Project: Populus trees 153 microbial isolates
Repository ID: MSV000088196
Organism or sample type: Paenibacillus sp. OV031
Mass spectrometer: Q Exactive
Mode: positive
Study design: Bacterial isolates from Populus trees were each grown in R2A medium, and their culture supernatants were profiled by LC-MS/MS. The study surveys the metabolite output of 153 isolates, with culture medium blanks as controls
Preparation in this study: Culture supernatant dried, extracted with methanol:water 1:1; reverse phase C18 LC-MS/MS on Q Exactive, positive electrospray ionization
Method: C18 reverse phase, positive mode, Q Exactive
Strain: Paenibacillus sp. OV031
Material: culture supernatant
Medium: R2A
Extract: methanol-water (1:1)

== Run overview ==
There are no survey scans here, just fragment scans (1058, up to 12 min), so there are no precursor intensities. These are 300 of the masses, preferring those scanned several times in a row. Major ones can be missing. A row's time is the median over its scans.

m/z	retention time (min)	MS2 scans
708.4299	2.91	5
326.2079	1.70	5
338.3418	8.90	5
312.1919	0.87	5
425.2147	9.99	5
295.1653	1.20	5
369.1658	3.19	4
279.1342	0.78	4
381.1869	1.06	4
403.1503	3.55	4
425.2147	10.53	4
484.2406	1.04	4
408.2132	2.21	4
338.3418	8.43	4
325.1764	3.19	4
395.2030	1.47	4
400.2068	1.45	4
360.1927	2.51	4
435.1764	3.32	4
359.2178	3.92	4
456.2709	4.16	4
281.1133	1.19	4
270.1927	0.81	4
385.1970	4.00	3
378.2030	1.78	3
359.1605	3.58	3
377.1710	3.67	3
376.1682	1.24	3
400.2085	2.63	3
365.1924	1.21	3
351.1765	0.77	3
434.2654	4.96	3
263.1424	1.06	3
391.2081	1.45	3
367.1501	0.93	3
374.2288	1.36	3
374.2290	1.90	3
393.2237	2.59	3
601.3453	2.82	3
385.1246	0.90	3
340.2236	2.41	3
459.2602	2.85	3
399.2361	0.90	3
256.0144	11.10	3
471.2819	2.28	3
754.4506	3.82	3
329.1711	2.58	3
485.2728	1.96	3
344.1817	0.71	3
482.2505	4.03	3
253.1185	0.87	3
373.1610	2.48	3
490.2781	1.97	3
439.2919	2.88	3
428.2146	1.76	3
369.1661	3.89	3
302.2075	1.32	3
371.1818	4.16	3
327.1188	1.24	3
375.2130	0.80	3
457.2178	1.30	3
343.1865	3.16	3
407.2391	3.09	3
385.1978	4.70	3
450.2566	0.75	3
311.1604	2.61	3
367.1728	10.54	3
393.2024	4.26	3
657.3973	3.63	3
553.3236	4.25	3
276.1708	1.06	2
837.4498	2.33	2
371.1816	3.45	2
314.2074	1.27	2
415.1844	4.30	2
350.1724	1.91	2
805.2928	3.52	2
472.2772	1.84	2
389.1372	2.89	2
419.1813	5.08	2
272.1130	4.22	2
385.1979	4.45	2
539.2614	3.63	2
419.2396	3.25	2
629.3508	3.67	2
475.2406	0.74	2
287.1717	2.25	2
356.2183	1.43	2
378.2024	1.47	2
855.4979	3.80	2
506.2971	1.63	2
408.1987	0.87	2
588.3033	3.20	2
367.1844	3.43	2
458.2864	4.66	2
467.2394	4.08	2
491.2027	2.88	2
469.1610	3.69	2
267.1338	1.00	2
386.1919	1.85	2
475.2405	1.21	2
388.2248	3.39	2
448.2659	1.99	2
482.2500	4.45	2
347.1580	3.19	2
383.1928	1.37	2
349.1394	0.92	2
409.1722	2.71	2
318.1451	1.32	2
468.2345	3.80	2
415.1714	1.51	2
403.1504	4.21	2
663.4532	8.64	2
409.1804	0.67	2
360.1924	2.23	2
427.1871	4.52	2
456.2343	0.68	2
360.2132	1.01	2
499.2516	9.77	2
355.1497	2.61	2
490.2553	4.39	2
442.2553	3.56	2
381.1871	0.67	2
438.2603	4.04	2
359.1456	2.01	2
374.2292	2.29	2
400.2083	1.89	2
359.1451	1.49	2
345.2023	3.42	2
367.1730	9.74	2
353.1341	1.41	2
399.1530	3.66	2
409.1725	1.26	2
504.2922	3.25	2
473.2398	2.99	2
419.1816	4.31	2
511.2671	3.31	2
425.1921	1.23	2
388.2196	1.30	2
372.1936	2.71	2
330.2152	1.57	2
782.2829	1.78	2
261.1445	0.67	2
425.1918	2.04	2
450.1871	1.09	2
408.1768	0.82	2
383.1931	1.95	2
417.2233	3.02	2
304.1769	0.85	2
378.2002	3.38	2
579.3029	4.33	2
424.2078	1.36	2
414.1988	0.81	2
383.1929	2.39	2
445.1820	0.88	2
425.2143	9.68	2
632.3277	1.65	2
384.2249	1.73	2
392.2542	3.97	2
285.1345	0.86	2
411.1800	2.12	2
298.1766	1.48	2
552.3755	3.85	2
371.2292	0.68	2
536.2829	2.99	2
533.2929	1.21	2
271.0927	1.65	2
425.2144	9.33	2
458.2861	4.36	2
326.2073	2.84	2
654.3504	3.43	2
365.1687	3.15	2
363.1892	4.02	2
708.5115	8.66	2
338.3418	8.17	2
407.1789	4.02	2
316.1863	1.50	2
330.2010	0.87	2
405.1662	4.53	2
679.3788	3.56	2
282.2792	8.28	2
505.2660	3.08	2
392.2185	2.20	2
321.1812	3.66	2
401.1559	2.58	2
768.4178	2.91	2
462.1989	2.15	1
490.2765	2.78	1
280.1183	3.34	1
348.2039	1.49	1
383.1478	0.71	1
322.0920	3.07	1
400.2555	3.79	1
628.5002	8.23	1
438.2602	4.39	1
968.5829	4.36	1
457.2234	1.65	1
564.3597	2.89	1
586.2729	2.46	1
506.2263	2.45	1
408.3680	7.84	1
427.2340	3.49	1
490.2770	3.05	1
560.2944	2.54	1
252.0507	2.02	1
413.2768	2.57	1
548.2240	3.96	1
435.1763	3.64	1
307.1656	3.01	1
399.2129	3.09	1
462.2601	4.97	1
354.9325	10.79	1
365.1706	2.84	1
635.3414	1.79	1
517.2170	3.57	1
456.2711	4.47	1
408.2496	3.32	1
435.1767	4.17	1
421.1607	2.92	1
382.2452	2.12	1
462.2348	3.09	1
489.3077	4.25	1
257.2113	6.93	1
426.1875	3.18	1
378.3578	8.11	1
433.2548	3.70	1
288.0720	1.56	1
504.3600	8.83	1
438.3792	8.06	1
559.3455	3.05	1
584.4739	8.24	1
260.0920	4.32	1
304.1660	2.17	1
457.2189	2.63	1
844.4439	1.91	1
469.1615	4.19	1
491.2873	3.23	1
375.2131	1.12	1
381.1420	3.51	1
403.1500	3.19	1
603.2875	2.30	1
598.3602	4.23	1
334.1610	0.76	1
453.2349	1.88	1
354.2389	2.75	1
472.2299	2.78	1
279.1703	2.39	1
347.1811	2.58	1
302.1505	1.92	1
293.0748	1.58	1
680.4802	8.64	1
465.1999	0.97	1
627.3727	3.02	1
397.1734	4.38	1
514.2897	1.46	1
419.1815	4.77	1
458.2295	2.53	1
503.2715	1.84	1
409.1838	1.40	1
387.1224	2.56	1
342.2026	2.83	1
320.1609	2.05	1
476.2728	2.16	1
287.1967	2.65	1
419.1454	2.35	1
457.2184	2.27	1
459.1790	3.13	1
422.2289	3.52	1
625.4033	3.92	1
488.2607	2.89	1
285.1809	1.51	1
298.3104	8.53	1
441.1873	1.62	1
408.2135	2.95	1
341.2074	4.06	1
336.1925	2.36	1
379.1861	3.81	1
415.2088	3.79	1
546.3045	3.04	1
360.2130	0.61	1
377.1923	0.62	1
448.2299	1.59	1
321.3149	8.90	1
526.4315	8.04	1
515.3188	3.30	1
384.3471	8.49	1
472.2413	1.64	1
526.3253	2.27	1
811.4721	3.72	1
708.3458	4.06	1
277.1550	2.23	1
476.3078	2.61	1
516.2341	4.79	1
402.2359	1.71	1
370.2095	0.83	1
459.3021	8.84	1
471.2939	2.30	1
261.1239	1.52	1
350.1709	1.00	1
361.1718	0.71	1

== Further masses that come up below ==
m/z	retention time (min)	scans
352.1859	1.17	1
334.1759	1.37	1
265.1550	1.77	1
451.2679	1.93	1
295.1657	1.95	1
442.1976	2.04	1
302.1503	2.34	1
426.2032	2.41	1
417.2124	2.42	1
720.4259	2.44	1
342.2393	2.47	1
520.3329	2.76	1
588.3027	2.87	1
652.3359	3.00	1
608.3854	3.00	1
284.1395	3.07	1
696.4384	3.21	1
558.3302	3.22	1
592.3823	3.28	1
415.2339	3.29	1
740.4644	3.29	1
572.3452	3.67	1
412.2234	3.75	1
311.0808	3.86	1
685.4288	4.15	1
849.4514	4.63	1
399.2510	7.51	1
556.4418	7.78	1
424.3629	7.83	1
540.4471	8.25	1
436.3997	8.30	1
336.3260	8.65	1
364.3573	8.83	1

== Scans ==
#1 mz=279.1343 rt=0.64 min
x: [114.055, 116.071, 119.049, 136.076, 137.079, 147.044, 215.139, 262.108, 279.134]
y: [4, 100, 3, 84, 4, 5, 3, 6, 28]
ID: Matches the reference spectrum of tyrosyl-proline. Formula C14H18N2O4, ion [M+H]+, structure c1cc(O)ccc1CC(N)C(=O)N1CCCC1C(=O)O.
Assigned peaks:
- 114.055 C5H8NO2+ from *N1CCCC1C(=O)O
- 116.071 C5H10NO2+ from *N1CCCC1C(=O)O
- 119.049 C8H7O+ (C6H12N2O3 lost)
- 136.076 C8H10NO+ tyrosine immonium
- 147.044 C9H7O2+ (C5H12N2O2 lost)
- 262.108 C14H16NO4+ (NH3 lost)
- 279.134 precursor

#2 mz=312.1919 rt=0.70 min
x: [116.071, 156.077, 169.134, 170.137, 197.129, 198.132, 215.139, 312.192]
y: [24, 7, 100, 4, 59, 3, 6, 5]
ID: Tentatively Pro-Val-Pro, CC(C)C(NC(=O)C1CCCN1)C(=O)N1CCCC1C(=O)O or a related isomer (C15H25N3O4, [M+H]+). Class: Carboxylic acids and derivatives.
Ranked candidates for C15H25N3O4 [M+H]+:
- Pro-Val-Pro, CC(C)C(NC(=O)C1CCCN1)C(=O)N1CCCC1C(=O)O (42%)
- Val-pro-pro, CC(C)C(N)C(=O)N1CCCC1C(=O)N1CCCC1C(=O)O (11%)
- none of these (47%)
Assigned peaks:
- 116.071 C5H10NO2+ (C10H16N2O2 lost)
- 156.077 C6H10N3O2+ (C9H16O2 lost)
- 169.134 C9H17N2O+ (C6H9NO3 lost)
- 197.129 C10H17N2O2+ (C5H9NO2 lost)
- 215.139 C10H19N2O3+ (C5H7NO lost)
- 312.192 precursor

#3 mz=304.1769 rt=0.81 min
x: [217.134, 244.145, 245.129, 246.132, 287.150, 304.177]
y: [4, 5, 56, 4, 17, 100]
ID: Tentatively N=C(N)NCCCC1NC(=O)C(Cc2ccccc2)NC1=O or a related isomer (C15H21N5O2, [M+H]+). Class: Carboxylic acids and derivatives.
Ranked candidates for C15H21N5O2 [M+H]+:
- N=C(N)NCCCC1NC(=O)C(Cc2ccccc2)NC1=O (43%)
- none of these (57%)
Assigned peaks:
- 217.134 C13H17N2O+ (C2H5N3O lost)
- 244.145 C14H18N3O+ (CH4N2O lost)
- 245.129 C14H17N2O2+ (CH5N3 lost)
- 287.150 C15H19N4O2+ (NH3 lost)
- 304.177 precursor

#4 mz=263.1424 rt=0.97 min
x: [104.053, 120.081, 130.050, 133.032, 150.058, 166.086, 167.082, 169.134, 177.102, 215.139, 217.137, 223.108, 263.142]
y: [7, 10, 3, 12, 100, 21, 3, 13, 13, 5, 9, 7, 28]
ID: Tentatively H-Ile-Met-OH, CCC(C)C(N)C(=O)NC(CCSC)C(=O)O or a related isomer (C11H22N2O3S, [M+H]+). Class: Carboxylic acids and derivatives.
Assigned peaks:
- 104.053 C4H10NS+ (C7H13NO3 lost)
- 133.032 C5H9O2S+ (C6H14N2O lost)
- 150.058 C5H12NO2S+ (C6H11NO lost)
- 166.086 C9H12NO2+
- 169.134 C9H17N2O+ (C2H6O2S lost)
- 177.102 C10H13N2O+
- 215.139 C10H19N2O3+ (CH4S lost)
- 217.137 C10H21N2OS+ (CH2O2 lost)
- 263.142 precursor

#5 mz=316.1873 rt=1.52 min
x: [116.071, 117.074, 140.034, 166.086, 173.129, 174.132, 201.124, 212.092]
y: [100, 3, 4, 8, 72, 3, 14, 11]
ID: Tentatively Leu-Ser-Pro, CC(C)CC(N)C(=O)NC(CO)C(=O)N1CCCC1C(=O)O or a related isomer (C14H25N3O5, [M+H]+).
Assigned peaks:
- 116.071 C5H10NO2+
- 166.086 C9H12NO2+ (C5H14N2O3 lost)
- 173.129 C8H17N2O2+ (C6H9NO3 lost)
- 201.124 C9H17N2O3+ (C5H9NO2 lost)
- 212.092 C10H14NO4+ (C4H12N2O lost)

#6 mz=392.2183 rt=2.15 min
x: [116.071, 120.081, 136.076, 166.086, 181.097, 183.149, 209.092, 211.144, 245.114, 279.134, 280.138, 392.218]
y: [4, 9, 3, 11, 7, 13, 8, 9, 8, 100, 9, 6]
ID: Tentatively Ile-Pro-Tyr, CCC(C)C(N)C(=O)N1CCCC1C(=O)NC(Cc1ccc(O)cc1)C(=O)O or a related isomer (C20H29N3O5, [M+H]+).
Ranked candidates for C20H29N3O5 [M+H]+:
- Ile-Pro-Tyr, CCC(C)C(N)C(=O)N1CCCC1C(=O)NC(Cc1ccc(O)cc1)C(=O)O (16%)
- Leu-Pro-Tyr, CC(C)CC(N)C(=O)N1CCCC1C(=O)NC(Cc1ccc(O)cc1)C(=O)O (11%)
- none of these (73%)
Assigned peaks:
- 166.086 C9H12NO2+
- 181.097 C9H13N2O2+
- 183.149 C10H19N2O+
- 209.092 C10H13N2O3+ (C10H17NO2 lost)
- 211.144 C11H19N2O2+ (C9H11NO3 lost)
- 245.114 C10H17N2O5+ (C10H13N lost)
- 279.134 C14H19N2O4+ (C6H11NO lost)
- 392.218 precursor

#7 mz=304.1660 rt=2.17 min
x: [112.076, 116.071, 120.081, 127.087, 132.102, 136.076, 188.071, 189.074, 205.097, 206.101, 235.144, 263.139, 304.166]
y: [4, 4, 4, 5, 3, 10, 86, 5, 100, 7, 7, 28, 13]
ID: Tentatively Val-trp, CC(C)C(N)C(=O)NC(Cc1c[nH]c2ccccc12)C(=O)O or a related isomer (C16H21N3O3, [M+H]+).
Assigned peaks:
- 112.076 C6H10NO+ (C10H12N2O2 lost)
- 127.087 C6H11N2O+ (C10H11NO2 lost)
- 136.076 C8H10NO+ (C8H12N2O2 lost)
- 188.071 C11H10NO2+ (C5H12N2O lost)
- 205.097 C11H13N2O2+ (C5H9NO lost)
- 235.144 C13H19N2O2+ (C3H3NO lost)
- 263.139 C14H19N2O3+ (C2H3N lost)
- 304.166 precursor

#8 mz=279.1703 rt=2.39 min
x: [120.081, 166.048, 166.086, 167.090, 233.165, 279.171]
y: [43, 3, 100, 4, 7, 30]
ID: Tentatively H-Leu-Phe-OH, CC(C)CC(N)C(=O)NC(Cc1ccccc1)C(=O)O or a related isomer (C15H22N2O3, [M+H]+). Class: Carboxylic acids and derivatives.
Assigned peaks:
- 166.086 C9H12NO2+ (C6H11NO lost)
- 233.165 C14H21N2O+ (CH2O2 lost)
- 279.171 precursor

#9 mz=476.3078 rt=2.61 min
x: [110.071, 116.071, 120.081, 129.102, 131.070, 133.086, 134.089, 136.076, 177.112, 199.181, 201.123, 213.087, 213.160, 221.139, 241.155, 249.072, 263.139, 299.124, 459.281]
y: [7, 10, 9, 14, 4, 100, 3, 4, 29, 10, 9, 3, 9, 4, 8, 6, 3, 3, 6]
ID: Likely decaethylene glycol, OCCOCCOCCOCCOCCOCCOCCOCCOCCOCCO or a close isomer (C20H42O11, [M+NH4]+).
Ranked candidates for C20H42O11 [M+NH4]+:
- decaethylene glycol, OCCOCCOCCOCCOCCOCCOCCOCCOCCOCCO (36%)
- none of these (64%)
Assigned peaks:
- 133.086 C6H13O3+
- 177.112 C8H17O4+
- 221.139 C10H21O5+
- 459.281 C20H43O11+ (NH3 lost)

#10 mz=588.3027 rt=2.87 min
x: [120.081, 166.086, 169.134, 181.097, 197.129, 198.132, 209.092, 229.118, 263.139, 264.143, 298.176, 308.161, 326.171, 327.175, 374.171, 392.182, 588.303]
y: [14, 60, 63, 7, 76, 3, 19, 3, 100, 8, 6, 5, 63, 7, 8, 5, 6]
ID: Likely CC(C)C(NC(=O)C1CCCN1)C(=O)NC(CCC(=O)O)C(=O)N1CCCC1C(=O)NC(Cc1ccccc1)C(=O)O or a close isomer (C29H41N5O8, [M+H]+). Class: Polypeptides.
Assigned peaks:
- 166.086 C9H12NO2+
- 169.134 C9H17N2O+
- 181.097 C9H13N2O2+
- 197.129 C10H17N2O2+
- 209.092 C10H13N2O3+
- 263.139 C14H19N2O3+
- 298.176 C14H24N3O4+
- 308.161 C15H22N3O4+
- 326.171 C15H24N3O5+
- 374.171 C19H24N3O5+
- 392.182 C19H26N3O6+ (C10H16N2O2 lost)
- 588.303 precursor

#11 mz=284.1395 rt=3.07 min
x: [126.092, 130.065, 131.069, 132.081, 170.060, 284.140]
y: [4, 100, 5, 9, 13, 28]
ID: C16H17N3O2, seen as [M+H]+. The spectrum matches cyclo(L-Trp-L-Pro), O=C1NC(Cc2c[nH]c3ccccc23)C(=O)N2CCCC12 (MSI level 2). No standard was run, so an isomer is possible.
Assigned peaks:
- 130.065 C9H8N+ indolylmethyl (quinolinium)
- 132.081 C9H10N+ from *Cc1c[nH]c2ccccc12
- 170.060 C11H8NO+ (C5H10N2O lost)
- 284.140 precursor

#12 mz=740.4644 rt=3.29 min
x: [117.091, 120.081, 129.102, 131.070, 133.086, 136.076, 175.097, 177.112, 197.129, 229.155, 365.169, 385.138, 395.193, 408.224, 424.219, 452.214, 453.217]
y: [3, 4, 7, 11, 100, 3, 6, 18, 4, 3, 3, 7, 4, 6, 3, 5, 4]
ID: Likely HO-PEG16-OH, OCCOCCOCCOCCOCCOCCOCCOCCOCCOCCOCCOCCOCCOCCOCCOCCO or a close isomer (C32H66O17, [M+NH4]+).
Ranked candidates for C32H66O17 [M+NH4]+:
- HO-PEG16-OH, OCCOCCOCCOCCOCCOCCOCCOCCOCCOCCOCCOCCOCCOCCOCCOCCO (46%)
- CCOC(O)COCCOCCOCCOCCOCCOCCOCCOCCOCCOCCOCCOCCOCCOCCO (3%)
- none of these (51%)
Assigned peaks:
- 131.070 C6H11O3+
- 133.086 C6H13O3+
- 175.097 C8H15O4+
- 177.112 C8H17O4+

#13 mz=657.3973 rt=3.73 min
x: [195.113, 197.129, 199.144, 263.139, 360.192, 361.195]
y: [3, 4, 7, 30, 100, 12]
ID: Likely CC(C)C(N)C(=O)NC(C(=O)NC(C(=O)N1CCCC1C(=O)N1CCCC1C(=O)NC(Cc1ccccc1)C(=O)O)C(C)C)C(C)C or a close isomer (C34H52N6O7, [M+H]+).
Assigned peaks:
- 197.129 C10H17N2O2+
- 199.144 C10H19N2O2+
- 263.139 C14H19N2O3+
- 360.192 C19H26N3O4+

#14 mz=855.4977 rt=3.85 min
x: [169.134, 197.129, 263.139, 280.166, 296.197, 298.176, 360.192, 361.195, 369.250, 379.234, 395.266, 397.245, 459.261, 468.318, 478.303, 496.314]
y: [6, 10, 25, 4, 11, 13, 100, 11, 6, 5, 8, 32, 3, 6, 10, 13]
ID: Tentatively CC(C)C(NC(=O)C(NC(=O)C1CCCN1C(=O)C(N)C(C)O)C(C)C)C(=O)NC(C(=O)N1CCCC1C(=O)N1CCCC1C(=O)NC(Cc1ccccc1)C(=O)O)C(C)C or a related isomer (C43H66N8O10, [M+H]+).
Assigned peaks:
- 169.134 C9H17N2O+
- 197.129 C10H17N2O2+
- 263.139 C14H19N2O3+
- 296.197 C15H26N3O3+
- 298.176 C14H24N3O4+

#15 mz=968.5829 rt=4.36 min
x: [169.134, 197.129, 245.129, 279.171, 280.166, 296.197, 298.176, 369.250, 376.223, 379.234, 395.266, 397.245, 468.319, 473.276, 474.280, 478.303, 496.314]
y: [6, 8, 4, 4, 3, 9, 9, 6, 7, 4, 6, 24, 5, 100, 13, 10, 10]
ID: Tentatively CC(C)CC(NC(=O)C(Cc1ccccc1)NC(=O)C1CCCN1C(=O)C1CCCN1C(=O)C(NC(=O)C(NC(=O)C(NC(=O)C1CCCN1C(=O)C(N)C(C)O)C(C)C)C(C)C)C(C)C)C(=O)O or a related isomer (C49H77N9O11, [M+H]+).
Ranked candidates for C49H77N9O11 [M+H]+:
- CC(C)CC(NC(=O)C(Cc1ccccc1)NC(=O)C1CCCN1C(=O)C1CCCN1C(=O)C(NC(=O)C(NC(=O)C(NC(=O)C1CCCN1C(=O)C(N)C(C)O)C(C)C)C(C)C)C(C)C)C(=O)O (38%)
- none of these (62%)
Assigned peaks:
- 169.134 C9H17N2O+
- 197.129 C10H17N2O2+
- 296.197 C15H26N3O3+
- 298.176 C14H24N3O4+

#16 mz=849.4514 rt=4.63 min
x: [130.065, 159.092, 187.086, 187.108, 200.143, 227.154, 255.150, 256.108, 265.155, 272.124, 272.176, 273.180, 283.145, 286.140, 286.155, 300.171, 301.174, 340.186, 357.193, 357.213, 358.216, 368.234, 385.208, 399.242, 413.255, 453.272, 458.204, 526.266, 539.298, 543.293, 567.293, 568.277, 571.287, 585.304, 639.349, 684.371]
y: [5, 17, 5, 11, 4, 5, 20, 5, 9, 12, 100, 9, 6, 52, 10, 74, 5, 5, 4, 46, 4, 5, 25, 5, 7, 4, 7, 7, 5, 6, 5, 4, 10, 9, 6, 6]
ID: Tentatively CCC(C)C(NC(=O)C(N)Cc1c[nH]c2ccccc12)C(=O)NC(CC(C)C)C(=O)NCC(=O)NC(CC(=O)O)C(=O)NC(C(=O)NC(Cc1ccccc1)C(=O)O)C(C)C or a related isomer (C43H60N8O10, [M+H]+). Class: Polypeptides.
Assigned peaks:
- 130.065 C9H8N+
- 159.092 C10H11N2+
- 187.086 C11H11N2O+
- 187.108 C8H15N2O3+
- 200.143 C14H18N+
- 227.154 C15H19N2+
- 255.150 C16H19N2O+
- 256.108 C14H14N3O2+
- 265.155 C14H21N2O3+
- 272.124 C11H18N3O5+
- 272.176 C16H22N3O+
- 283.145 C17H19N2O2+
- 286.140 C12H20N3O5+
- 286.155 C16H20N3O2+
- 300.171 C17H22N3O2+
- 340.186 C16H26N3O5+
- 357.193 C19H25N4O3+
- 368.234 C22H30N3O2+
- 568.277 C29H38N5O7+
- 571.287 C28H39N6O7+
- 684.371 C34H50N7O8+ (C9H11NO2 lost)

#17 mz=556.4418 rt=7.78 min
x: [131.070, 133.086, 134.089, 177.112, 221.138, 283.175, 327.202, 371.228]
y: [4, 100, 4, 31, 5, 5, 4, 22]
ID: Tentatively Octaethylene glycol monododecyl ether, CCCCCCCCCCCCOCCOCCOCCOCCOCCOCCOCCOCCO or a related isomer (C28H58O9, [M+NH4]+).
Assigned peaks:
- 133.086 C6H13O3+
- 177.112 C8H17O4+
- 221.138 C10H21O5+
- 283.175 C12H27O7+
- 327.202 C14H31O8+
- 371.228 C16H35O9+ (C12H27N lost)

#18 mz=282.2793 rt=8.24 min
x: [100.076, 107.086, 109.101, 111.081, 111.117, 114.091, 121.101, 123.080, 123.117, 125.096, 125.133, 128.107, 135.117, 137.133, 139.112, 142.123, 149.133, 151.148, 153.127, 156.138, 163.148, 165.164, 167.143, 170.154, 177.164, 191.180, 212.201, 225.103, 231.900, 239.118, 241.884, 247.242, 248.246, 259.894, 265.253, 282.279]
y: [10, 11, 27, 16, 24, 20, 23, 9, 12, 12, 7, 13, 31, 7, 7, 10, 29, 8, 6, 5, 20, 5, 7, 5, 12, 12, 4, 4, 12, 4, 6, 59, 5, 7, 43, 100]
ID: Tentatively the lipid FA 18:1 amide (C18H35NO, [M+H]+).
Assigned peaks:
- 100.076 C5H10NO+ (C13H26 lost)
- 107.086 C8H11+
- 109.101 C8H13+ (C10H23NO lost)
- 111.081 C7H11O+ (C11H25N lost)
- 111.117 C8H15+ (C10H21NO lost)
- 114.091 C6H12NO+ (C12H24 lost)
- 121.101 C9H13+
- 123.080 C8H11O+
- 123.117 C9H15+ (C9H21NO lost)
- 125.096 C8H13O+ (C10H23N lost)
- 125.133 C9H17+ (C9H19NO lost)
- 128.107 C7H14NO+ (C11H22 lost)
- 135.117 C10H15+
- 137.133 C10H17+ (C8H19NO lost)
- 139.112 C9H15O+ (C9H21N lost)
- 142.123 C8H16NO+ (C10H20 lost)
- 149.133 C11H17+
- 151.148 C11H19+ (C7H17NO lost)
- 153.127 C10H17O+ (C8H19N lost)
- 156.138 C9H18NO+ (C9H18 lost)
- 165.164 C12H21+ (C6H15NO lost)
- 167.143 C11H19O+ (C7H17N lost)
- 170.154 C10H20NO+ (C8H16 lost)
- 212.201 C13H26NO+ (C5H10 lost)
- 247.242 C18H31+ (H2O + NH3 lost)
- 265.253 C18H33O+ (NH3 lost)
- 282.279 precursor

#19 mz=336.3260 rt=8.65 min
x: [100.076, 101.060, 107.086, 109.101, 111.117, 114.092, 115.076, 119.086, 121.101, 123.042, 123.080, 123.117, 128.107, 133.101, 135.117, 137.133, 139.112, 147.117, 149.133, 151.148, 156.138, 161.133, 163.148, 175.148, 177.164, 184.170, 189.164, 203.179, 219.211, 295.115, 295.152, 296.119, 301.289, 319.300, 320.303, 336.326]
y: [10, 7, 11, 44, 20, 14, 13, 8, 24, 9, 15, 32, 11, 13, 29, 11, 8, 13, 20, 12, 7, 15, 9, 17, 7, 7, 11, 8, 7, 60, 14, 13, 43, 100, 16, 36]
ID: Likely the lipid FA 22:2 amide (C22H41NO, [M+H]+).
Assigned peaks:
- 100.076 C5H10NO+
- 107.086 C8H11+
- 109.101 C8H13+
- 111.117 C8H15+
- 114.092 C6H12NO+
- 119.086 C9H11+
- 121.101 C9H13+
- 123.080 C8H11O+
- 123.117 C9H15+
- 128.107 C7H14NO+
- 133.101 C10H13+
- 135.117 C10H15+
- 137.133 C10H17+ (C12H25NO lost)
- 139.112 C9H15O+ (C13H27N lost)
- 147.117 C11H15+
- 149.133 C11H17+ (C11H25NO lost)
- 151.148 C11H19+ (C11H23NO lost)
- 156.138 C9H18NO+ (C13H24 lost)
- 161.133 C12H17+
- 163.148 C12H19+ (C10H23NO lost)
- 175.148 C13H19+
- 177.164 C13H21+ (C9H21NO lost)
- 184.170 C11H22NO+ (C11H20 lost)
- 219.211 C16H27+ (C6H15NO lost)
- 301.289 C22H37+ (H2O + NH3 lost)
- 319.300 C22H39O+ (NH3 lost)
- 336.326 precursor

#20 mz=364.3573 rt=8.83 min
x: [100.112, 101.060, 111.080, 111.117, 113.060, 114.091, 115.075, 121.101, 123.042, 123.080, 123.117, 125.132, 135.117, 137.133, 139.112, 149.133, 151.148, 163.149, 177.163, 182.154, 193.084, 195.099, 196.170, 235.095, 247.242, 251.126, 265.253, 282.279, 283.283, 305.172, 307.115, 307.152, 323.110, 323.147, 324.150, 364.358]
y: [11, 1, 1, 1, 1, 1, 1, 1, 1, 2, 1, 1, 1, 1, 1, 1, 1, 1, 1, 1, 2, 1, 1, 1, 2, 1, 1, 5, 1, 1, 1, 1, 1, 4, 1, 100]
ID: Tentatively the lipid FA 18:1 amide of cyclohexylamine (C24H45NO, [M+H]+).
Assigned peaks:
- 100.112 C6H14N+
- 111.080 C7H11O+
- 111.117 C8H15+
- 114.091 C6H12NO+
- 121.101 C9H13+
- 123.080 C8H11O+
- 123.117 C9H15+
- 125.132 C9H17+
- 135.117 C10H15+
- 137.133 C10H17+
- 139.112 C9H15O+
- 149.133 C11H17+
- 151.148 C11H19+
- 163.149 C12H19+
- 177.163 C13H21+ (C11H25NO lost)
- 182.154 C11H20NO+ (C13H26 lost)
- 196.170 C12H22NO+ (C12H24 lost)
- 247.242 C18H31+ (C6H15NO lost)
- 265.253 C18H33O+ (C6H13N lost)
- 282.279 C18H36NO+ (C6H10 lost)
- 364.358 precursor

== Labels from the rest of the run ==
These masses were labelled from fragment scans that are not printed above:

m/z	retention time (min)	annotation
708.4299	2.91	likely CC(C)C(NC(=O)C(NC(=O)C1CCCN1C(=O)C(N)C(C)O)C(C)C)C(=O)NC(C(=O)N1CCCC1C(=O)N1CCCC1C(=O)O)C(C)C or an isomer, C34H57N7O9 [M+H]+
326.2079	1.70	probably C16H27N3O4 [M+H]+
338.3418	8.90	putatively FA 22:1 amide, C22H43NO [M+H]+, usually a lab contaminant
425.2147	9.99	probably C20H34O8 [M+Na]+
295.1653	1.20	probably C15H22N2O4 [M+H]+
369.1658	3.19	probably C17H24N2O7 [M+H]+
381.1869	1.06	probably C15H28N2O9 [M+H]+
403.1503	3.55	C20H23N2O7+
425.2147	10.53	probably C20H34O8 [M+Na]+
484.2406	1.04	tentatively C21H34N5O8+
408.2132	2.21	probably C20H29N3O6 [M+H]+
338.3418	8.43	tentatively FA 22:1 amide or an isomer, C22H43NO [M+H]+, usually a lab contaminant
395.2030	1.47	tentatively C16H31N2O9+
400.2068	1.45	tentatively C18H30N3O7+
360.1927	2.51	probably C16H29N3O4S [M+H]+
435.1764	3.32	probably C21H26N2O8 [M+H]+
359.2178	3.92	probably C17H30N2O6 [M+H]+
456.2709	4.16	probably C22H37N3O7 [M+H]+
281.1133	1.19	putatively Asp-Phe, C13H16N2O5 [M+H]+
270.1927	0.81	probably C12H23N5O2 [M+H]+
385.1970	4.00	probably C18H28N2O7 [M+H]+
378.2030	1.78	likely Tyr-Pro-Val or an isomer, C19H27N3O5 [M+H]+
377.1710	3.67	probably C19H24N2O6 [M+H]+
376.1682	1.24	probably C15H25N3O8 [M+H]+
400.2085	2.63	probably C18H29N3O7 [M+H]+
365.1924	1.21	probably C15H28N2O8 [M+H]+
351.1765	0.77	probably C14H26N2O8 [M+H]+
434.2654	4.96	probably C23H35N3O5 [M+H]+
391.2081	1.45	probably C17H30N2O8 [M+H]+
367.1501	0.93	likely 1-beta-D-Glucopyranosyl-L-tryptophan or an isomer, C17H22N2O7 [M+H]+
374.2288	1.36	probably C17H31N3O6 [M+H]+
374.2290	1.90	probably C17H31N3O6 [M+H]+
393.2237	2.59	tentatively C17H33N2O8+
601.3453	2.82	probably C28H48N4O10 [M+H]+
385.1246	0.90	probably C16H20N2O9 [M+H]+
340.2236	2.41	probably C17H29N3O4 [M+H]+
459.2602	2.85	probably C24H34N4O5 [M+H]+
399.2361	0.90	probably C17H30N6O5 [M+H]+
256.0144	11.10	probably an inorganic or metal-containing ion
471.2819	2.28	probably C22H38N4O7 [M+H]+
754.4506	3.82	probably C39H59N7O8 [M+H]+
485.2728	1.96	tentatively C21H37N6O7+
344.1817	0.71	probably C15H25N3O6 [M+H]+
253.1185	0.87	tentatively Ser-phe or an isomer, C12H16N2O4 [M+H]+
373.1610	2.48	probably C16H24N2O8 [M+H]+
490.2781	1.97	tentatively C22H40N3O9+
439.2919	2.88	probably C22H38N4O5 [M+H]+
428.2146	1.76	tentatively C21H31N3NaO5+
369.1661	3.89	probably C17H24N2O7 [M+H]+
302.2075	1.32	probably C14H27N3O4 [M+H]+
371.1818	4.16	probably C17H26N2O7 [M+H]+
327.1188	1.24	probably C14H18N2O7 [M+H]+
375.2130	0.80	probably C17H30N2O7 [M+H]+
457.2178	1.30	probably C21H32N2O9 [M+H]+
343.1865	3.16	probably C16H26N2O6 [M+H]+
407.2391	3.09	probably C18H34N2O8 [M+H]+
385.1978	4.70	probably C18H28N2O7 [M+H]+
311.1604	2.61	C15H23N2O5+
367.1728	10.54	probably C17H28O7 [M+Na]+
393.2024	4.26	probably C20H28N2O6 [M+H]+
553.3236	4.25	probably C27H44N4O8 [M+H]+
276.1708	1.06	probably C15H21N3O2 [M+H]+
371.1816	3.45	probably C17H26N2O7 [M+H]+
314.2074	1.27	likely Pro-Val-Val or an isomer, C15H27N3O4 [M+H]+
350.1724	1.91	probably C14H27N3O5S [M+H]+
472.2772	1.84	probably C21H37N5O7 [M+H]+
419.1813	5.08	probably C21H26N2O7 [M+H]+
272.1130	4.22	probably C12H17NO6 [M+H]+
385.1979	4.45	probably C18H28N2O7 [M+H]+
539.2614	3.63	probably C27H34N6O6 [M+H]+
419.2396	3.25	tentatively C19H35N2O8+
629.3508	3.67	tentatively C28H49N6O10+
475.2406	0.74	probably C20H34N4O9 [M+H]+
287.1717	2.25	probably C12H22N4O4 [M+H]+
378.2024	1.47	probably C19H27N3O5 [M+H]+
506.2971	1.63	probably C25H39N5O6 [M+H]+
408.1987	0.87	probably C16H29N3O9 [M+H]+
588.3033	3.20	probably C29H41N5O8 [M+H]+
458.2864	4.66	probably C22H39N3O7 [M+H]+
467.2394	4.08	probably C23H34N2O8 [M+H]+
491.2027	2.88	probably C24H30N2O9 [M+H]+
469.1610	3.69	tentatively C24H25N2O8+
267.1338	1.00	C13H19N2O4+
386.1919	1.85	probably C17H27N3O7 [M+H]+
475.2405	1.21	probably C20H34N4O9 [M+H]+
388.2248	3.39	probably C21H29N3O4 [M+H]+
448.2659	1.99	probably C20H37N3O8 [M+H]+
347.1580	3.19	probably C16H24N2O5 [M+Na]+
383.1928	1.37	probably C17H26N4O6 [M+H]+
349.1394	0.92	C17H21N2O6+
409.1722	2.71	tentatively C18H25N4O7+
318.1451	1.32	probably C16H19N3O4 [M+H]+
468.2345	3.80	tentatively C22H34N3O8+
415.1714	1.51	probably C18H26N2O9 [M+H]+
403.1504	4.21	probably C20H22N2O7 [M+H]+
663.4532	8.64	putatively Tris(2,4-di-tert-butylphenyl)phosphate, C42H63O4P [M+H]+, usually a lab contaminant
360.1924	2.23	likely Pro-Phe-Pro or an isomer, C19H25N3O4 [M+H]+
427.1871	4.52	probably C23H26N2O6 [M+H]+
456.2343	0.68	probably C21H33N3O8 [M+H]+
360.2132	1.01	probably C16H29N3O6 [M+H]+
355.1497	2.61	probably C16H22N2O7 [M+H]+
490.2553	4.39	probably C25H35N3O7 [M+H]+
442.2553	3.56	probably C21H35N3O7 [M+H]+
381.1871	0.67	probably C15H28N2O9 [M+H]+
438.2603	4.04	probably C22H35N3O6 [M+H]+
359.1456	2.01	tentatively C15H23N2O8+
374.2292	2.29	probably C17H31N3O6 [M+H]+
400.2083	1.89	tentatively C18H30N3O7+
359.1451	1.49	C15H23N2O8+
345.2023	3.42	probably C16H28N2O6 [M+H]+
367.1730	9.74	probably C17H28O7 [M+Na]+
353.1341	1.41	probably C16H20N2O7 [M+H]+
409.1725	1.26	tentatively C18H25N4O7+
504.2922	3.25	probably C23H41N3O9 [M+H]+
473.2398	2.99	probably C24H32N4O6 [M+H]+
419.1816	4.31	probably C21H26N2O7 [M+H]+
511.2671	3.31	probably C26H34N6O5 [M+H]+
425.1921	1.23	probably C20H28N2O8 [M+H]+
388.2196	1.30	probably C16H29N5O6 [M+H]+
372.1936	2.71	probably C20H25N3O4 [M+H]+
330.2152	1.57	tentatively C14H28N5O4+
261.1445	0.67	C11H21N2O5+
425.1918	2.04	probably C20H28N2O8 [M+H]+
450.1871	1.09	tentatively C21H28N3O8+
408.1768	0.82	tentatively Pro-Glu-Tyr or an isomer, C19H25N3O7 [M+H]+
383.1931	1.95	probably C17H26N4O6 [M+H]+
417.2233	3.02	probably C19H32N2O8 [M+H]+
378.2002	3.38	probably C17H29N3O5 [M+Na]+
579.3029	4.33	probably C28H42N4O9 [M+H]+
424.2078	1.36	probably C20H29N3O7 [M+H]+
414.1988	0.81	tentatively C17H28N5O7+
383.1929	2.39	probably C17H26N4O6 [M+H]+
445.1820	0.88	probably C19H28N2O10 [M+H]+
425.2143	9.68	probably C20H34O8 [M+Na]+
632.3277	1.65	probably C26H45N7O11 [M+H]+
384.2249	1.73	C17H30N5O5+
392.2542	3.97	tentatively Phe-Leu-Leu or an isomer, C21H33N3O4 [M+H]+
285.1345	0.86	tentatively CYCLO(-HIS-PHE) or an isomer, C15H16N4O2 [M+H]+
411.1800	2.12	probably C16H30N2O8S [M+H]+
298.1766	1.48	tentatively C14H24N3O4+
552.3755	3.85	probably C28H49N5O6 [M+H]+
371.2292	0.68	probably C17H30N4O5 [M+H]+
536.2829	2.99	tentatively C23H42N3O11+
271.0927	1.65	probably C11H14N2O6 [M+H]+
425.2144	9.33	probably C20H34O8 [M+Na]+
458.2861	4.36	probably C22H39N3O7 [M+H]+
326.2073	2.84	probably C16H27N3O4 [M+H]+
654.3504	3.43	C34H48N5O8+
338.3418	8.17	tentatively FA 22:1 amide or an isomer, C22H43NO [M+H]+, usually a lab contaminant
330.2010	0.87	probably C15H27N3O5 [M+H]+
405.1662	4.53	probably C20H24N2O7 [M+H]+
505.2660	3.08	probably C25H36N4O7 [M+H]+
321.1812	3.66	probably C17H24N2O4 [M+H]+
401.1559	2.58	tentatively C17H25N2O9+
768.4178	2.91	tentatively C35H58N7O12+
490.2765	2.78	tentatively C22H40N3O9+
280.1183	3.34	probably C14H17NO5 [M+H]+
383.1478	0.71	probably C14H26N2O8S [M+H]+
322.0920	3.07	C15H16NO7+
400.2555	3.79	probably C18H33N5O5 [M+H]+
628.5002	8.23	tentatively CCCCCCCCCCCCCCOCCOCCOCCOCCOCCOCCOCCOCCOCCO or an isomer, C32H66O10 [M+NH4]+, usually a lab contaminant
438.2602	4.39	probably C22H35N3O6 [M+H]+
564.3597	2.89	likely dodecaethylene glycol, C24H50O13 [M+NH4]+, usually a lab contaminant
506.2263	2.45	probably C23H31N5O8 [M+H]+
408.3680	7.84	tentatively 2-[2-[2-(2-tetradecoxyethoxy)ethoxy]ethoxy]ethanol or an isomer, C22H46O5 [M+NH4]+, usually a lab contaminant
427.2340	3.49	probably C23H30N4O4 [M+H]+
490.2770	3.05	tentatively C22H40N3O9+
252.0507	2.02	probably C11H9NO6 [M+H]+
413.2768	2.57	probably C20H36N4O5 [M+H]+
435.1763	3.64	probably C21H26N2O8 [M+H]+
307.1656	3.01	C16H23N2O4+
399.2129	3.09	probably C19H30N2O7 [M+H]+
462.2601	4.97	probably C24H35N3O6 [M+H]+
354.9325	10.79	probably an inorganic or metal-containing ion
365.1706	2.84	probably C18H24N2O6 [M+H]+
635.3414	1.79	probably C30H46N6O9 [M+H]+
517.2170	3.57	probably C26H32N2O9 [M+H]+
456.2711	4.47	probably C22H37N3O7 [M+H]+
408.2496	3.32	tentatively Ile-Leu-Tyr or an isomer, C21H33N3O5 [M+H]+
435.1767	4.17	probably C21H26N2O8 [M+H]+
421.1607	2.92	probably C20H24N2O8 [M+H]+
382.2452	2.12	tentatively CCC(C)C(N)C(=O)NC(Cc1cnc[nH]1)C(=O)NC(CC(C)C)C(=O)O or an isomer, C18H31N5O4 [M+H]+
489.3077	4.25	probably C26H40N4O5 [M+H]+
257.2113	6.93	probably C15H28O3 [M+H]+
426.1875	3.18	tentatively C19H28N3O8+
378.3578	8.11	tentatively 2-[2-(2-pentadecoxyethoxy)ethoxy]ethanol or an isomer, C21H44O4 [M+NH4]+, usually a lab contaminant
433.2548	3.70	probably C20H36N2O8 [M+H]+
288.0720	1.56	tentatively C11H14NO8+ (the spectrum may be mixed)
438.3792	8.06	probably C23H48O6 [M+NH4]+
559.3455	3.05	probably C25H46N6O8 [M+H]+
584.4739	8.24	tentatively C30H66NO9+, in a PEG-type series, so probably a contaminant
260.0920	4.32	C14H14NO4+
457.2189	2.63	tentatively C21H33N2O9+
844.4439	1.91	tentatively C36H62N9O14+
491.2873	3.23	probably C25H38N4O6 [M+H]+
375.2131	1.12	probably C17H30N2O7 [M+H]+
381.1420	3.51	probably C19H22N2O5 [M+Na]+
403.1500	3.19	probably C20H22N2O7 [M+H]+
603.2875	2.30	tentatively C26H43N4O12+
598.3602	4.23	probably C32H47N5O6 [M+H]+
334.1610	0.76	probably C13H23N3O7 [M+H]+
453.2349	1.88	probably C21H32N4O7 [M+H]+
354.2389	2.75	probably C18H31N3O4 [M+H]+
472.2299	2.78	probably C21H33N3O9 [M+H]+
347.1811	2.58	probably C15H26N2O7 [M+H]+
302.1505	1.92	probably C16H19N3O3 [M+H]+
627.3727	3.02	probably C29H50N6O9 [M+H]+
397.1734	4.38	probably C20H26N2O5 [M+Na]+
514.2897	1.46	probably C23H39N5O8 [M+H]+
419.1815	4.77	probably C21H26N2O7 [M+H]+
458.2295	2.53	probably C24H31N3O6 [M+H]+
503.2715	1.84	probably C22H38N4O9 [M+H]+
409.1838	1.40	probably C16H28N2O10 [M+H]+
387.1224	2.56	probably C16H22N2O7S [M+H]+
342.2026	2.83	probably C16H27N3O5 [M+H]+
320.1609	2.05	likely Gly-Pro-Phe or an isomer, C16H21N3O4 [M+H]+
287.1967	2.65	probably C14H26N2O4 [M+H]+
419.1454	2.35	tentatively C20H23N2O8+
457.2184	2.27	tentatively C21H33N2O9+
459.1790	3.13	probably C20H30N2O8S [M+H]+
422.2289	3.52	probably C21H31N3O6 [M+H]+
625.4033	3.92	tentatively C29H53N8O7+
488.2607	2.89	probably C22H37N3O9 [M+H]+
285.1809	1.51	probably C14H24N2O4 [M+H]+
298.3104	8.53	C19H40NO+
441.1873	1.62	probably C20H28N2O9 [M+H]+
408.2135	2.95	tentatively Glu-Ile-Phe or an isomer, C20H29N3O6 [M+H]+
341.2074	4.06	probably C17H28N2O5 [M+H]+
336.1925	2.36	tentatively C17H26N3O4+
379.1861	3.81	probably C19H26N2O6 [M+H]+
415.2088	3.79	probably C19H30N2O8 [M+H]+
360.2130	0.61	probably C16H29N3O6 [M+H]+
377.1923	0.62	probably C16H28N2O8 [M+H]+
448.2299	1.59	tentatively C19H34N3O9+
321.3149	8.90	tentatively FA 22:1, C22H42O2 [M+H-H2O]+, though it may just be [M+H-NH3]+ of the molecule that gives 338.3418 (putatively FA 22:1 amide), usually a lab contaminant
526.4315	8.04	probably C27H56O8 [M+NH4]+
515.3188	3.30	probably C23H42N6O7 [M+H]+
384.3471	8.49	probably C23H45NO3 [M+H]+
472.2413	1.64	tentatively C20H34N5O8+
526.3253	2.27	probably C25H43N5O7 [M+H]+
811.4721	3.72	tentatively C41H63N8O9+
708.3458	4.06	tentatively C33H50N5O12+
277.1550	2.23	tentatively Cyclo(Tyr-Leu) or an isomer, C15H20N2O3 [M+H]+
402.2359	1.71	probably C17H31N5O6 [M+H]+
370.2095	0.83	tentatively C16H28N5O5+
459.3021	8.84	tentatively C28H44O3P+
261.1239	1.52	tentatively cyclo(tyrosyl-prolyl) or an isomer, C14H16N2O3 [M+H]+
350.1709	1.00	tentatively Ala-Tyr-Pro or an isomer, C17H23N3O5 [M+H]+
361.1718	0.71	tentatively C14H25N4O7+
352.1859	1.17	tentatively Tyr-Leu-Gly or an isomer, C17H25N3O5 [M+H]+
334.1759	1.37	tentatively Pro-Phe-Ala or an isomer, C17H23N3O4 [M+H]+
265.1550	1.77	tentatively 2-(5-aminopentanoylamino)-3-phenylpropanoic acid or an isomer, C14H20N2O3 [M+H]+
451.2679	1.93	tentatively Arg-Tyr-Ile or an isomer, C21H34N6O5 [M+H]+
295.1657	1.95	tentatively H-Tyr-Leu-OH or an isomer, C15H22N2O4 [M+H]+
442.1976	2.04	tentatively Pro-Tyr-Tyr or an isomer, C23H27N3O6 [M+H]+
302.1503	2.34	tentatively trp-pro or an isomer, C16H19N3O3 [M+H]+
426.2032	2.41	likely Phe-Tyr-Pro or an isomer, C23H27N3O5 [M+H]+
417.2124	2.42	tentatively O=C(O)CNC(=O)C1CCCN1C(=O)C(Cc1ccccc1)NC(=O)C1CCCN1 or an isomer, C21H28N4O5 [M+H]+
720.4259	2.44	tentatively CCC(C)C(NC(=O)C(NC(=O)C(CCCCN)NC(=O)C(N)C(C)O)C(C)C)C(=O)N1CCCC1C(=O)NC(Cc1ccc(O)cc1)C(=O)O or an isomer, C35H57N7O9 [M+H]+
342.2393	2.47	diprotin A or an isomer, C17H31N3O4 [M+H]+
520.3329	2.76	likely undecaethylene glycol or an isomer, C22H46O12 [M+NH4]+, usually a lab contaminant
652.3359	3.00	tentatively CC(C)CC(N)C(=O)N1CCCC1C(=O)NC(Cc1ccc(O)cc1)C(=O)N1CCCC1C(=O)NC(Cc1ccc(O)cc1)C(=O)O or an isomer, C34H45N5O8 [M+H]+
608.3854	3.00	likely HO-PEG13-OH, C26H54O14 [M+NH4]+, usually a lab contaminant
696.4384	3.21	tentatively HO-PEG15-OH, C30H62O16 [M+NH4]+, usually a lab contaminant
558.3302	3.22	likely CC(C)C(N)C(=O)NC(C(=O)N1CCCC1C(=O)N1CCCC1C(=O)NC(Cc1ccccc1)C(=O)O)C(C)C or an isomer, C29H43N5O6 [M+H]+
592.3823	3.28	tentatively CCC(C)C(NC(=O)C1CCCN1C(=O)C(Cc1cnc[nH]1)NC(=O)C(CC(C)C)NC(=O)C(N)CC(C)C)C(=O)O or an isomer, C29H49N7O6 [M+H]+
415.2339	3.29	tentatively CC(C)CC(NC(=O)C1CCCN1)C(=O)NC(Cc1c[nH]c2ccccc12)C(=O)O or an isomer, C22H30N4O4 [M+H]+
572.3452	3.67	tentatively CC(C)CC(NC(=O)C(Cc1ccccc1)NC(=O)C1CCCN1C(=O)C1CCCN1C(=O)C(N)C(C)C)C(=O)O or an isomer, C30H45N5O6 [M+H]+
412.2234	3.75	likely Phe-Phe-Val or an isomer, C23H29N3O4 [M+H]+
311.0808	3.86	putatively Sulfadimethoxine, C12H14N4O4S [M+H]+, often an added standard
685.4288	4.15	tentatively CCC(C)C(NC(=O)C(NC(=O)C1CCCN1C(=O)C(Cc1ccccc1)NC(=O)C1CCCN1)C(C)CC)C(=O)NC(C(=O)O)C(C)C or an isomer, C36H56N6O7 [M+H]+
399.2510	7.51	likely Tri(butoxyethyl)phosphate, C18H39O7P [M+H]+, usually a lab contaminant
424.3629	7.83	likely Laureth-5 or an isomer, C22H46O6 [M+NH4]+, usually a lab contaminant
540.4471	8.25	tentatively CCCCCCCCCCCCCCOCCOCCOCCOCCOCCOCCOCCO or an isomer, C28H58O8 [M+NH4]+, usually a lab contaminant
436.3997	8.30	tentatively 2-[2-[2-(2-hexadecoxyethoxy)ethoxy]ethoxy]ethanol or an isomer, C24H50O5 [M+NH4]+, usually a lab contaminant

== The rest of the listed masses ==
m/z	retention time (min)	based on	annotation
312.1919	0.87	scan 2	tentatively Pro-Val-Pro or an isomer, C15H25N3O4 [M+H]+
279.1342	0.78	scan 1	putatively tyrosyl-proline, C14H18N2O4 [M+H]+
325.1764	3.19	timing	probably [M+H-H2O]+ of the molecule that gives 343.1865 (C16H26N2O6)
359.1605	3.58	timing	probably [M+H-H2O]+ of the molecule that gives 377.1710 (C19H24N2O6)
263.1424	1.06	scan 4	tentatively H-Ile-Met-OH or an isomer, C11H22N2O3S [M+H]+
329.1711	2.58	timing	probably [M+H-H2O]+ of the molecule that gives 347.1811 (C15H26N2O7)
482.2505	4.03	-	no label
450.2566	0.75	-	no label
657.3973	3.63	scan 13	likely CC(C)C(N)C(=O)NC(C(=O)NC(C(=O)N1CCCC1C(=O)N1CCCC1C(=O)NC(Cc1ccccc1)C(=O)O)C(C)C)C(C)C or an isomer, C34H52N6O7 [M+H]+
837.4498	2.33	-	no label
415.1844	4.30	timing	probably [M+Na]+ of the molecule that gives 393.2024 (C20H28N2O6)
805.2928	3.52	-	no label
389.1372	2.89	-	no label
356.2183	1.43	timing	probably [M+H-H2O]+ of the molecule that gives 374.2288 (C17H31N3O6)
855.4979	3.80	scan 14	tentatively CC(C)C(NC(=O)C(NC(=O)C1CCCN1C(=O)C(N)C(C)O)C(C)C)C(=O)NC(C(=O)N1CCCC1C(=O)N1CCCC1C(=O)NC(Cc1ccccc1)C(=O)O)C(C)C or an isomer, C43H66N8O10 [M+H]+
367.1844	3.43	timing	probably [M+Na]+ of the molecule that gives 345.2023 (C16H28N2O6)
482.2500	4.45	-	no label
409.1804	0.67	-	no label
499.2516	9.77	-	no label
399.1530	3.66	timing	probably [M+Na]+ of the molecule that gives 377.1710 (C19H24N2O6)
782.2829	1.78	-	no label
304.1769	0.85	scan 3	tentatively N=C(N)NCCCC1NC(=O)C(Cc2ccccc2)NC1=O or an isomer, C15H21N5O2 [M+H]+
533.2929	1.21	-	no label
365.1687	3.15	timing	probably [M+Na]+ of the molecule that gives 343.1865 (C16H26N2O6)
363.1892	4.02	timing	probably [M+Na]+ of the molecule that gives 341.2074 (C17H28N2O5)
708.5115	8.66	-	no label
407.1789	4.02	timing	probably [M+Na]+ of the molecule that gives 385.1970 (C18H28N2O7)
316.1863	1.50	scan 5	tentatively Leu-Ser-Pro or an isomer, C14H25N3O5 [M+H]+
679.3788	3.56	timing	probably [M+Na]+ of the molecule that gives 657.3973 (C34H52N6O7)
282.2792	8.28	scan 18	tentatively FA 18:1 amide, C18H35NO [M+H]+, usually a lab contaminant
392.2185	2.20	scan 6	tentatively Ile-Pro-Tyr or an isomer, C20H29N3O5 [M+H]+
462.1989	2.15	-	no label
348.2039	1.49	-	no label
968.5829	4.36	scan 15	tentatively CC(C)CC(NC(=O)C(Cc1ccccc1)NC(=O)C1CCCN1C(=O)C1CCCN1C(=O)C(NC(=O)C(NC(=O)C(NC(=O)C1CCCN1C(=O)C(N)C(C)O)C(C)C)C(C)C)C(C)C)C(=O)O or an isomer, C49H77N9O11 [M+H]+
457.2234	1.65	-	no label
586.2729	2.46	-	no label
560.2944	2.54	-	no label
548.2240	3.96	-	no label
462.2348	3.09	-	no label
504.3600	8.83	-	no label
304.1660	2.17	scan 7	tentatively Val-trp or an isomer, C16H21N3O3 [M+H]+
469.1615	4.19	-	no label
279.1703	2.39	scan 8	tentatively H-Leu-Phe-OH or an isomer, C15H22N2O3 [M+H]+
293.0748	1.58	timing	probably [M+Na]+ of the molecule that gives 271.0927 (C11H14N2O6)
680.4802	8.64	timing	probably [M+NH4]+ of the molecule that gives 663.4532 (putatively Tris(2,4-di-tert-butylphenyl)phosphate), usually a lab contaminant
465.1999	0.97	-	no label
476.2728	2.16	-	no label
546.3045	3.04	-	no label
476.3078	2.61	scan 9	likely decaethylene glycol or an isomer, C20H42O11 [M+NH4]+, usually a lab contaminant
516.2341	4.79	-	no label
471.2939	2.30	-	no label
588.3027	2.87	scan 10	likely CC(C)C(NC(=O)C1CCCN1)C(=O)NC(CCC(=O)O)C(=O)N1CCCC1C(=O)NC(Cc1ccccc1)C(=O)O or an isomer, C29H41N5O8 [M+H]+
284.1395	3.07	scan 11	putatively cyclo(L-Trp-L-Pro), C16H17N3O2 [M+H]+
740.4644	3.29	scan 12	likely HO-PEG16-OH or an isomer, C32H66O17 [M+NH4]+, usually a lab contaminant
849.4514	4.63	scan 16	tentatively CCC(C)C(NC(=O)C(N)Cc1c[nH]c2ccccc12)C(=O)NC(CC(C)C)C(=O)NCC(=O)NC(CC(=O)O)C(=O)NC(C(=O)NC(Cc1ccccc1)C(=O)O)C(C)C or an isomer, C43H60N8O10 [M+H]+
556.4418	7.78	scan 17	tentatively Octaethylene glycol monododecyl ether or an isomer, C28H58O9 [M+NH4]+, usually a lab contaminant
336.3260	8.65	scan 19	likely FA 22:2 amide, C22H41NO [M+H]+, usually a lab contaminant
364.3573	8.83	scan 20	tentatively FA 18:1 amide of cyclohexylamine, C24H45NO [M+H]+, usually a lab contaminant

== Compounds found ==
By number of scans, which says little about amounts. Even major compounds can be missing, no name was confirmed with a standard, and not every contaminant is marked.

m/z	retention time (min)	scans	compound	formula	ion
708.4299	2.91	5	likely CC(C)C(NC(=O)C(NC(=O)C1CCCN1C(=O)C(N)C(C)O)C(C)C)C(=O)NC(C(=O)N1CCCC1C(=O)N1CCCC1C(=O)O)C(C)C or an isomer	C34H57N7O9	[M+H]+
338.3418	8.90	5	putatively FA 22:1 amide, usually a lab contaminant	C22H43NO	[M+H]+
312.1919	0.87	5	tentatively Pro-Val-Pro or an isomer	C15H25N3O4	[M+H]+
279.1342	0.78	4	putatively tyrosyl-proline	C14H18N2O4	[M+H]+
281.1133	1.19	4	putatively Asp-Phe	C13H16N2O5	[M+H]+
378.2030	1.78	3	likely Tyr-Pro-Val or an isomer	C19H27N3O5	[M+H]+
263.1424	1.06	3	tentatively H-Ile-Met-OH or an isomer	C11H22N2O3S	[M+H]+
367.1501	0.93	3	likely 1-beta-D-Glucopyranosyl-L-tryptophan or an isomer	C17H22N2O7	[M+H]+
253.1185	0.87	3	tentatively Ser-phe or an isomer	C12H16N2O4	[M+H]+
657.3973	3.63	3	likely CC(C)C(N)C(=O)NC(C(=O)NC(C(=O)N1CCCC1C(=O)N1CCCC1C(=O)NC(Cc1ccccc1)C(=O)O)C(C)C)C(C)C or an isomer	C34H52N6O7	[M+H]+
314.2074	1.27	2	likely Pro-Val-Val or an isomer	C15H27N3O4	[M+H]+
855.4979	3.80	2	tentatively CC(C)C(NC(=O)C(NC(=O)C1CCCN1C(=O)C(N)C(C)O)C(C)C)C(=O)NC(C(=O)N1CCCC1C(=O)N1CCCC1C(=O)NC(Cc1ccccc1)C(=O)O)C(C)C or an isomer	C43H66N8O10	[M+H]+
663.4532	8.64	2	putatively Tris(2,4-di-tert-butylphenyl)phosphate, usually a lab contaminant	C42H63O4P	[M+H]+
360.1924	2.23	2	likely Pro-Phe-Pro or an isomer	C19H25N3O4	[M+H]+
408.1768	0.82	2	tentatively Pro-Glu-Tyr or an isomer	C19H25N3O7	[M+H]+
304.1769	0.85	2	tentatively N=C(N)NCCCC1NC(=O)C(Cc2ccccc2)NC1=O or an isomer	C15H21N5O2	[M+H]+
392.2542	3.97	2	tentatively Phe-Leu-Leu or an isomer	C21H33N3O4	[M+H]+
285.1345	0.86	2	tentatively CYCLO(-HIS-PHE) or an isomer	C15H16N4O2	[M+H]+
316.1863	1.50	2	tentatively Leu-Ser-Pro or an isomer	C14H25N3O5	[M+H]+
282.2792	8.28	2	tentatively FA 18:1 amide, usually a lab contaminant	C18H35NO	[M+H]+
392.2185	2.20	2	tentatively Ile-Pro-Tyr or an isomer	C20H29N3O5	[M+H]+
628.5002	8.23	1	tentatively CCCCCCCCCCCCCCOCCOCCOCCOCCOCCOCCOCCOCCOCCO or an isomer, usually a lab contaminant	C32H66O10	[M+NH4]+
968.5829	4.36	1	tentatively CC(C)CC(NC(=O)C(Cc1ccccc1)NC(=O)C1CCCN1C(=O)C1CCCN1C(=O)C(NC(=O)C(NC(=O)C(NC(=O)C1CCCN1C(=O)C(N)C(C)O)C(C)C)C(C)C)C(C)C)C(=O)O or an isomer	C49H77N9O11	[M+H]+
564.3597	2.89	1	likely dodecaethylene glycol, usually a lab contaminant	C24H50O13	[M+NH4]+
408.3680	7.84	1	tentatively 2-[2-[2-(2-tetradecoxyethoxy)ethoxy]ethoxy]ethanol or an isomer, usually a lab contaminant	C22H46O5	[M+NH4]+
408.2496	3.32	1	tentatively Ile-Leu-Tyr or an isomer	C21H33N3O5	[M+H]+
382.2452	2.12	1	tentatively CCC(C)C(N)C(=O)NC(Cc1cnc[nH]1)C(=O)NC(CC(C)C)C(=O)O or an isomer	C18H31N5O4	[M+H]+
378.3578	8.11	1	tentatively 2-[2-(2-pentadecoxyethoxy)ethoxy]ethanol or an isomer, usually a lab contaminant	C21H44O4	[M+NH4]+
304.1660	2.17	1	tentatively Val-trp or an isomer	C16H21N3O3	[M+H]+
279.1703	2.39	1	tentatively H-Leu-Phe-OH or an isomer	C15H22N2O3	[M+H]+
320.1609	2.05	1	likely Gly-Pro-Phe or an isomer	C16H21N3O4	[M+H]+
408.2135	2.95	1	tentatively Glu-Ile-Phe or an isomer	C20H29N3O6	[M+H]+
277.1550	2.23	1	tentatively Cyclo(Tyr-Leu) or an isomer	C15H20N2O3	[M+H]+
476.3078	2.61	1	likely decaethylene glycol or an isomer, usually a lab contaminant	C20H42O11	[M+NH4]+
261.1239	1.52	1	tentatively cyclo(tyrosyl-prolyl) or an isomer	C14H16N2O3	[M+H]+
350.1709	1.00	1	tentatively Ala-Tyr-Pro or an isomer	C17H23N3O5	[M+H]+
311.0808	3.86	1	putatively Sulfadimethoxine, often an added standard	C12H14N4O4S	[M+H]+
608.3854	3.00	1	likely HO-PEG13-OH, usually a lab contaminant	C26H54O14	[M+NH4]+
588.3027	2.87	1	likely CC(C)C(NC(=O)C1CCCN1)C(=O)NC(CCC(=O)O)C(=O)N1CCCC1C(=O)NC(Cc1ccccc1)C(=O)O or an isomer	C29H41N5O8	[M+H]+
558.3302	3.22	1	likely CC(C)C(N)C(=O)NC(C(=O)N1CCCC1C(=O)N1CCCC1C(=O)NC(Cc1ccccc1)C(=O)O)C(C)C or an isomer	C29H43N5O6	[M+H]+
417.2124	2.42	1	tentatively O=C(O)CNC(=O)C1CCCN1C(=O)C(Cc1ccccc1)NC(=O)C1CCCN1 or an isomer	C21H28N4O5	[M+H]+
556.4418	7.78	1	tentatively Octaethylene glycol monododecyl ether or an isomer, usually a lab contaminant	C28H58O9	[M+NH4]+
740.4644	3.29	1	likely HO-PEG16-OH or an isomer, usually a lab contaminant	C32H66O17	[M+NH4]+
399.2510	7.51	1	likely Tri(butoxyethyl)phosphate, usually a lab contaminant	C18H39O7P	[M+H]+
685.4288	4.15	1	tentatively CCC(C)C(NC(=O)C(NC(=O)C1CCCN1C(=O)C(Cc1ccccc1)NC(=O)C1CCCN1)C(C)CC)C(=O)NC(C(=O)O)C(C)C or an isomer	C36H56N6O7	[M+H]+
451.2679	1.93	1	tentatively Arg-Tyr-Ile or an isomer	C21H34N6O5	[M+H]+
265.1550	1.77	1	tentatively 2-(5-aminopentanoylamino)-3-phenylpropanoic acid or an isomer	C14H20N2O3	[M+H]+
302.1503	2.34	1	tentatively trp-pro or an isomer	C16H19N3O3	[M+H]+
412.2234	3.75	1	likely Phe-Phe-Val or an isomer	C23H29N3O4	[M+H]+
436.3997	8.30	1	tentatively 2-[2-[2-(2-hexadecoxyethoxy)ethoxy]ethoxy]ethanol or an isomer, usually a lab contaminant	C24H50O5	[M+NH4]+
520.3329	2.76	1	likely undecaethylene glycol or an isomer, usually a lab contaminant	C22H46O12	[M+NH4]+
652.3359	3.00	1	tentatively CC(C)CC(N)C(=O)N1CCCC1C(=O)NC(Cc1ccc(O)cc1)C(=O)N1CCCC1C(=O)NC(Cc1ccc(O)cc1)C(=O)O or an isomer	C34H45N5O8	[M+H]+
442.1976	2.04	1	tentatively Pro-Tyr-Tyr or an isomer	C23H27N3O6	[M+H]+
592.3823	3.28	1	tentatively CCC(C)C(NC(=O)C1CCCN1C(=O)C(Cc1cnc[nH]1)NC(=O)C(CC(C)C)NC(=O)C(N)CC(C)C)C(=O)O or an isomer	C29H49N7O6	[M+H]+
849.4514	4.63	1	tentatively CCC(C)C(NC(=O)C(N)Cc1c[nH]c2ccccc12)C(=O)NC(CC(C)C)C(=O)NCC(=O)NC(CC(=O)O)C(=O)NC(C(=O)NC(Cc1ccccc1)C(=O)O)C(C)C or an isomer	C43H60N8O10	[M+H]+
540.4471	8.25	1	tentatively CCCCCCCCCCCCCCOCCOCCOCCOCCOCCOCCOCCO or an isomer, usually a lab contaminant	C28H58O8	[M+NH4]+
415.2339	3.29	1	tentatively CC(C)CC(NC(=O)C1CCCN1)C(=O)NC(Cc1c[nH]c2ccccc12)C(=O)O or an isomer	C22H30N4O4	[M+H]+
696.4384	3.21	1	tentatively HO-PEG15-OH, usually a lab contaminant	C30H62O16	[M+NH4]+
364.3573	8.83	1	tentatively FA 18:1 amide of cyclohexylamine, usually a lab contaminant	C24H45NO	[M+H]+
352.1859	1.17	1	tentatively Tyr-Leu-Gly or an isomer	C17H25N3O5	[M+H]+
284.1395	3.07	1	putatively cyclo(L-Trp-L-Pro)	C16H17N3O2	[M+H]+
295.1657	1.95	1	tentatively H-Tyr-Leu-OH or an isomer	C15H22N2O4	[M+H]+
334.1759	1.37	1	tentatively Pro-Phe-Ala or an isomer	C17H23N3O4	[M+H]+
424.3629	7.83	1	likely Laureth-5 or an isomer, usually a lab contaminant	C22H46O6	[M+NH4]+
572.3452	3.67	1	tentatively CC(C)CC(NC(=O)C(Cc1ccccc1)NC(=O)C1CCCN1C(=O)C1CCCN1C(=O)C(N)C(C)C)C(=O)O or an isomer	C30H45N5O6	[M+H]+
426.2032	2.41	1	likely Phe-Tyr-Pro or an isomer	C23H27N3O5	[M+H]+
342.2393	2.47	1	diprotin A or an isomer	C17H31N3O4	[M+H]+
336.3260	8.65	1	likely FA 22:2 amide, usually a lab contaminant	C22H41NO	[M+H]+
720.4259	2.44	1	tentatively CCC(C)C(NC(=O)C(NC(=O)C(CCCCN)NC(=O)C(N)C(C)O)C(C)C)C(=O)N1CCCC1C(=O)NC(Cc1ccc(O)cc1)C(=O)O or an isomer	C35H57N7O9	[M+H]+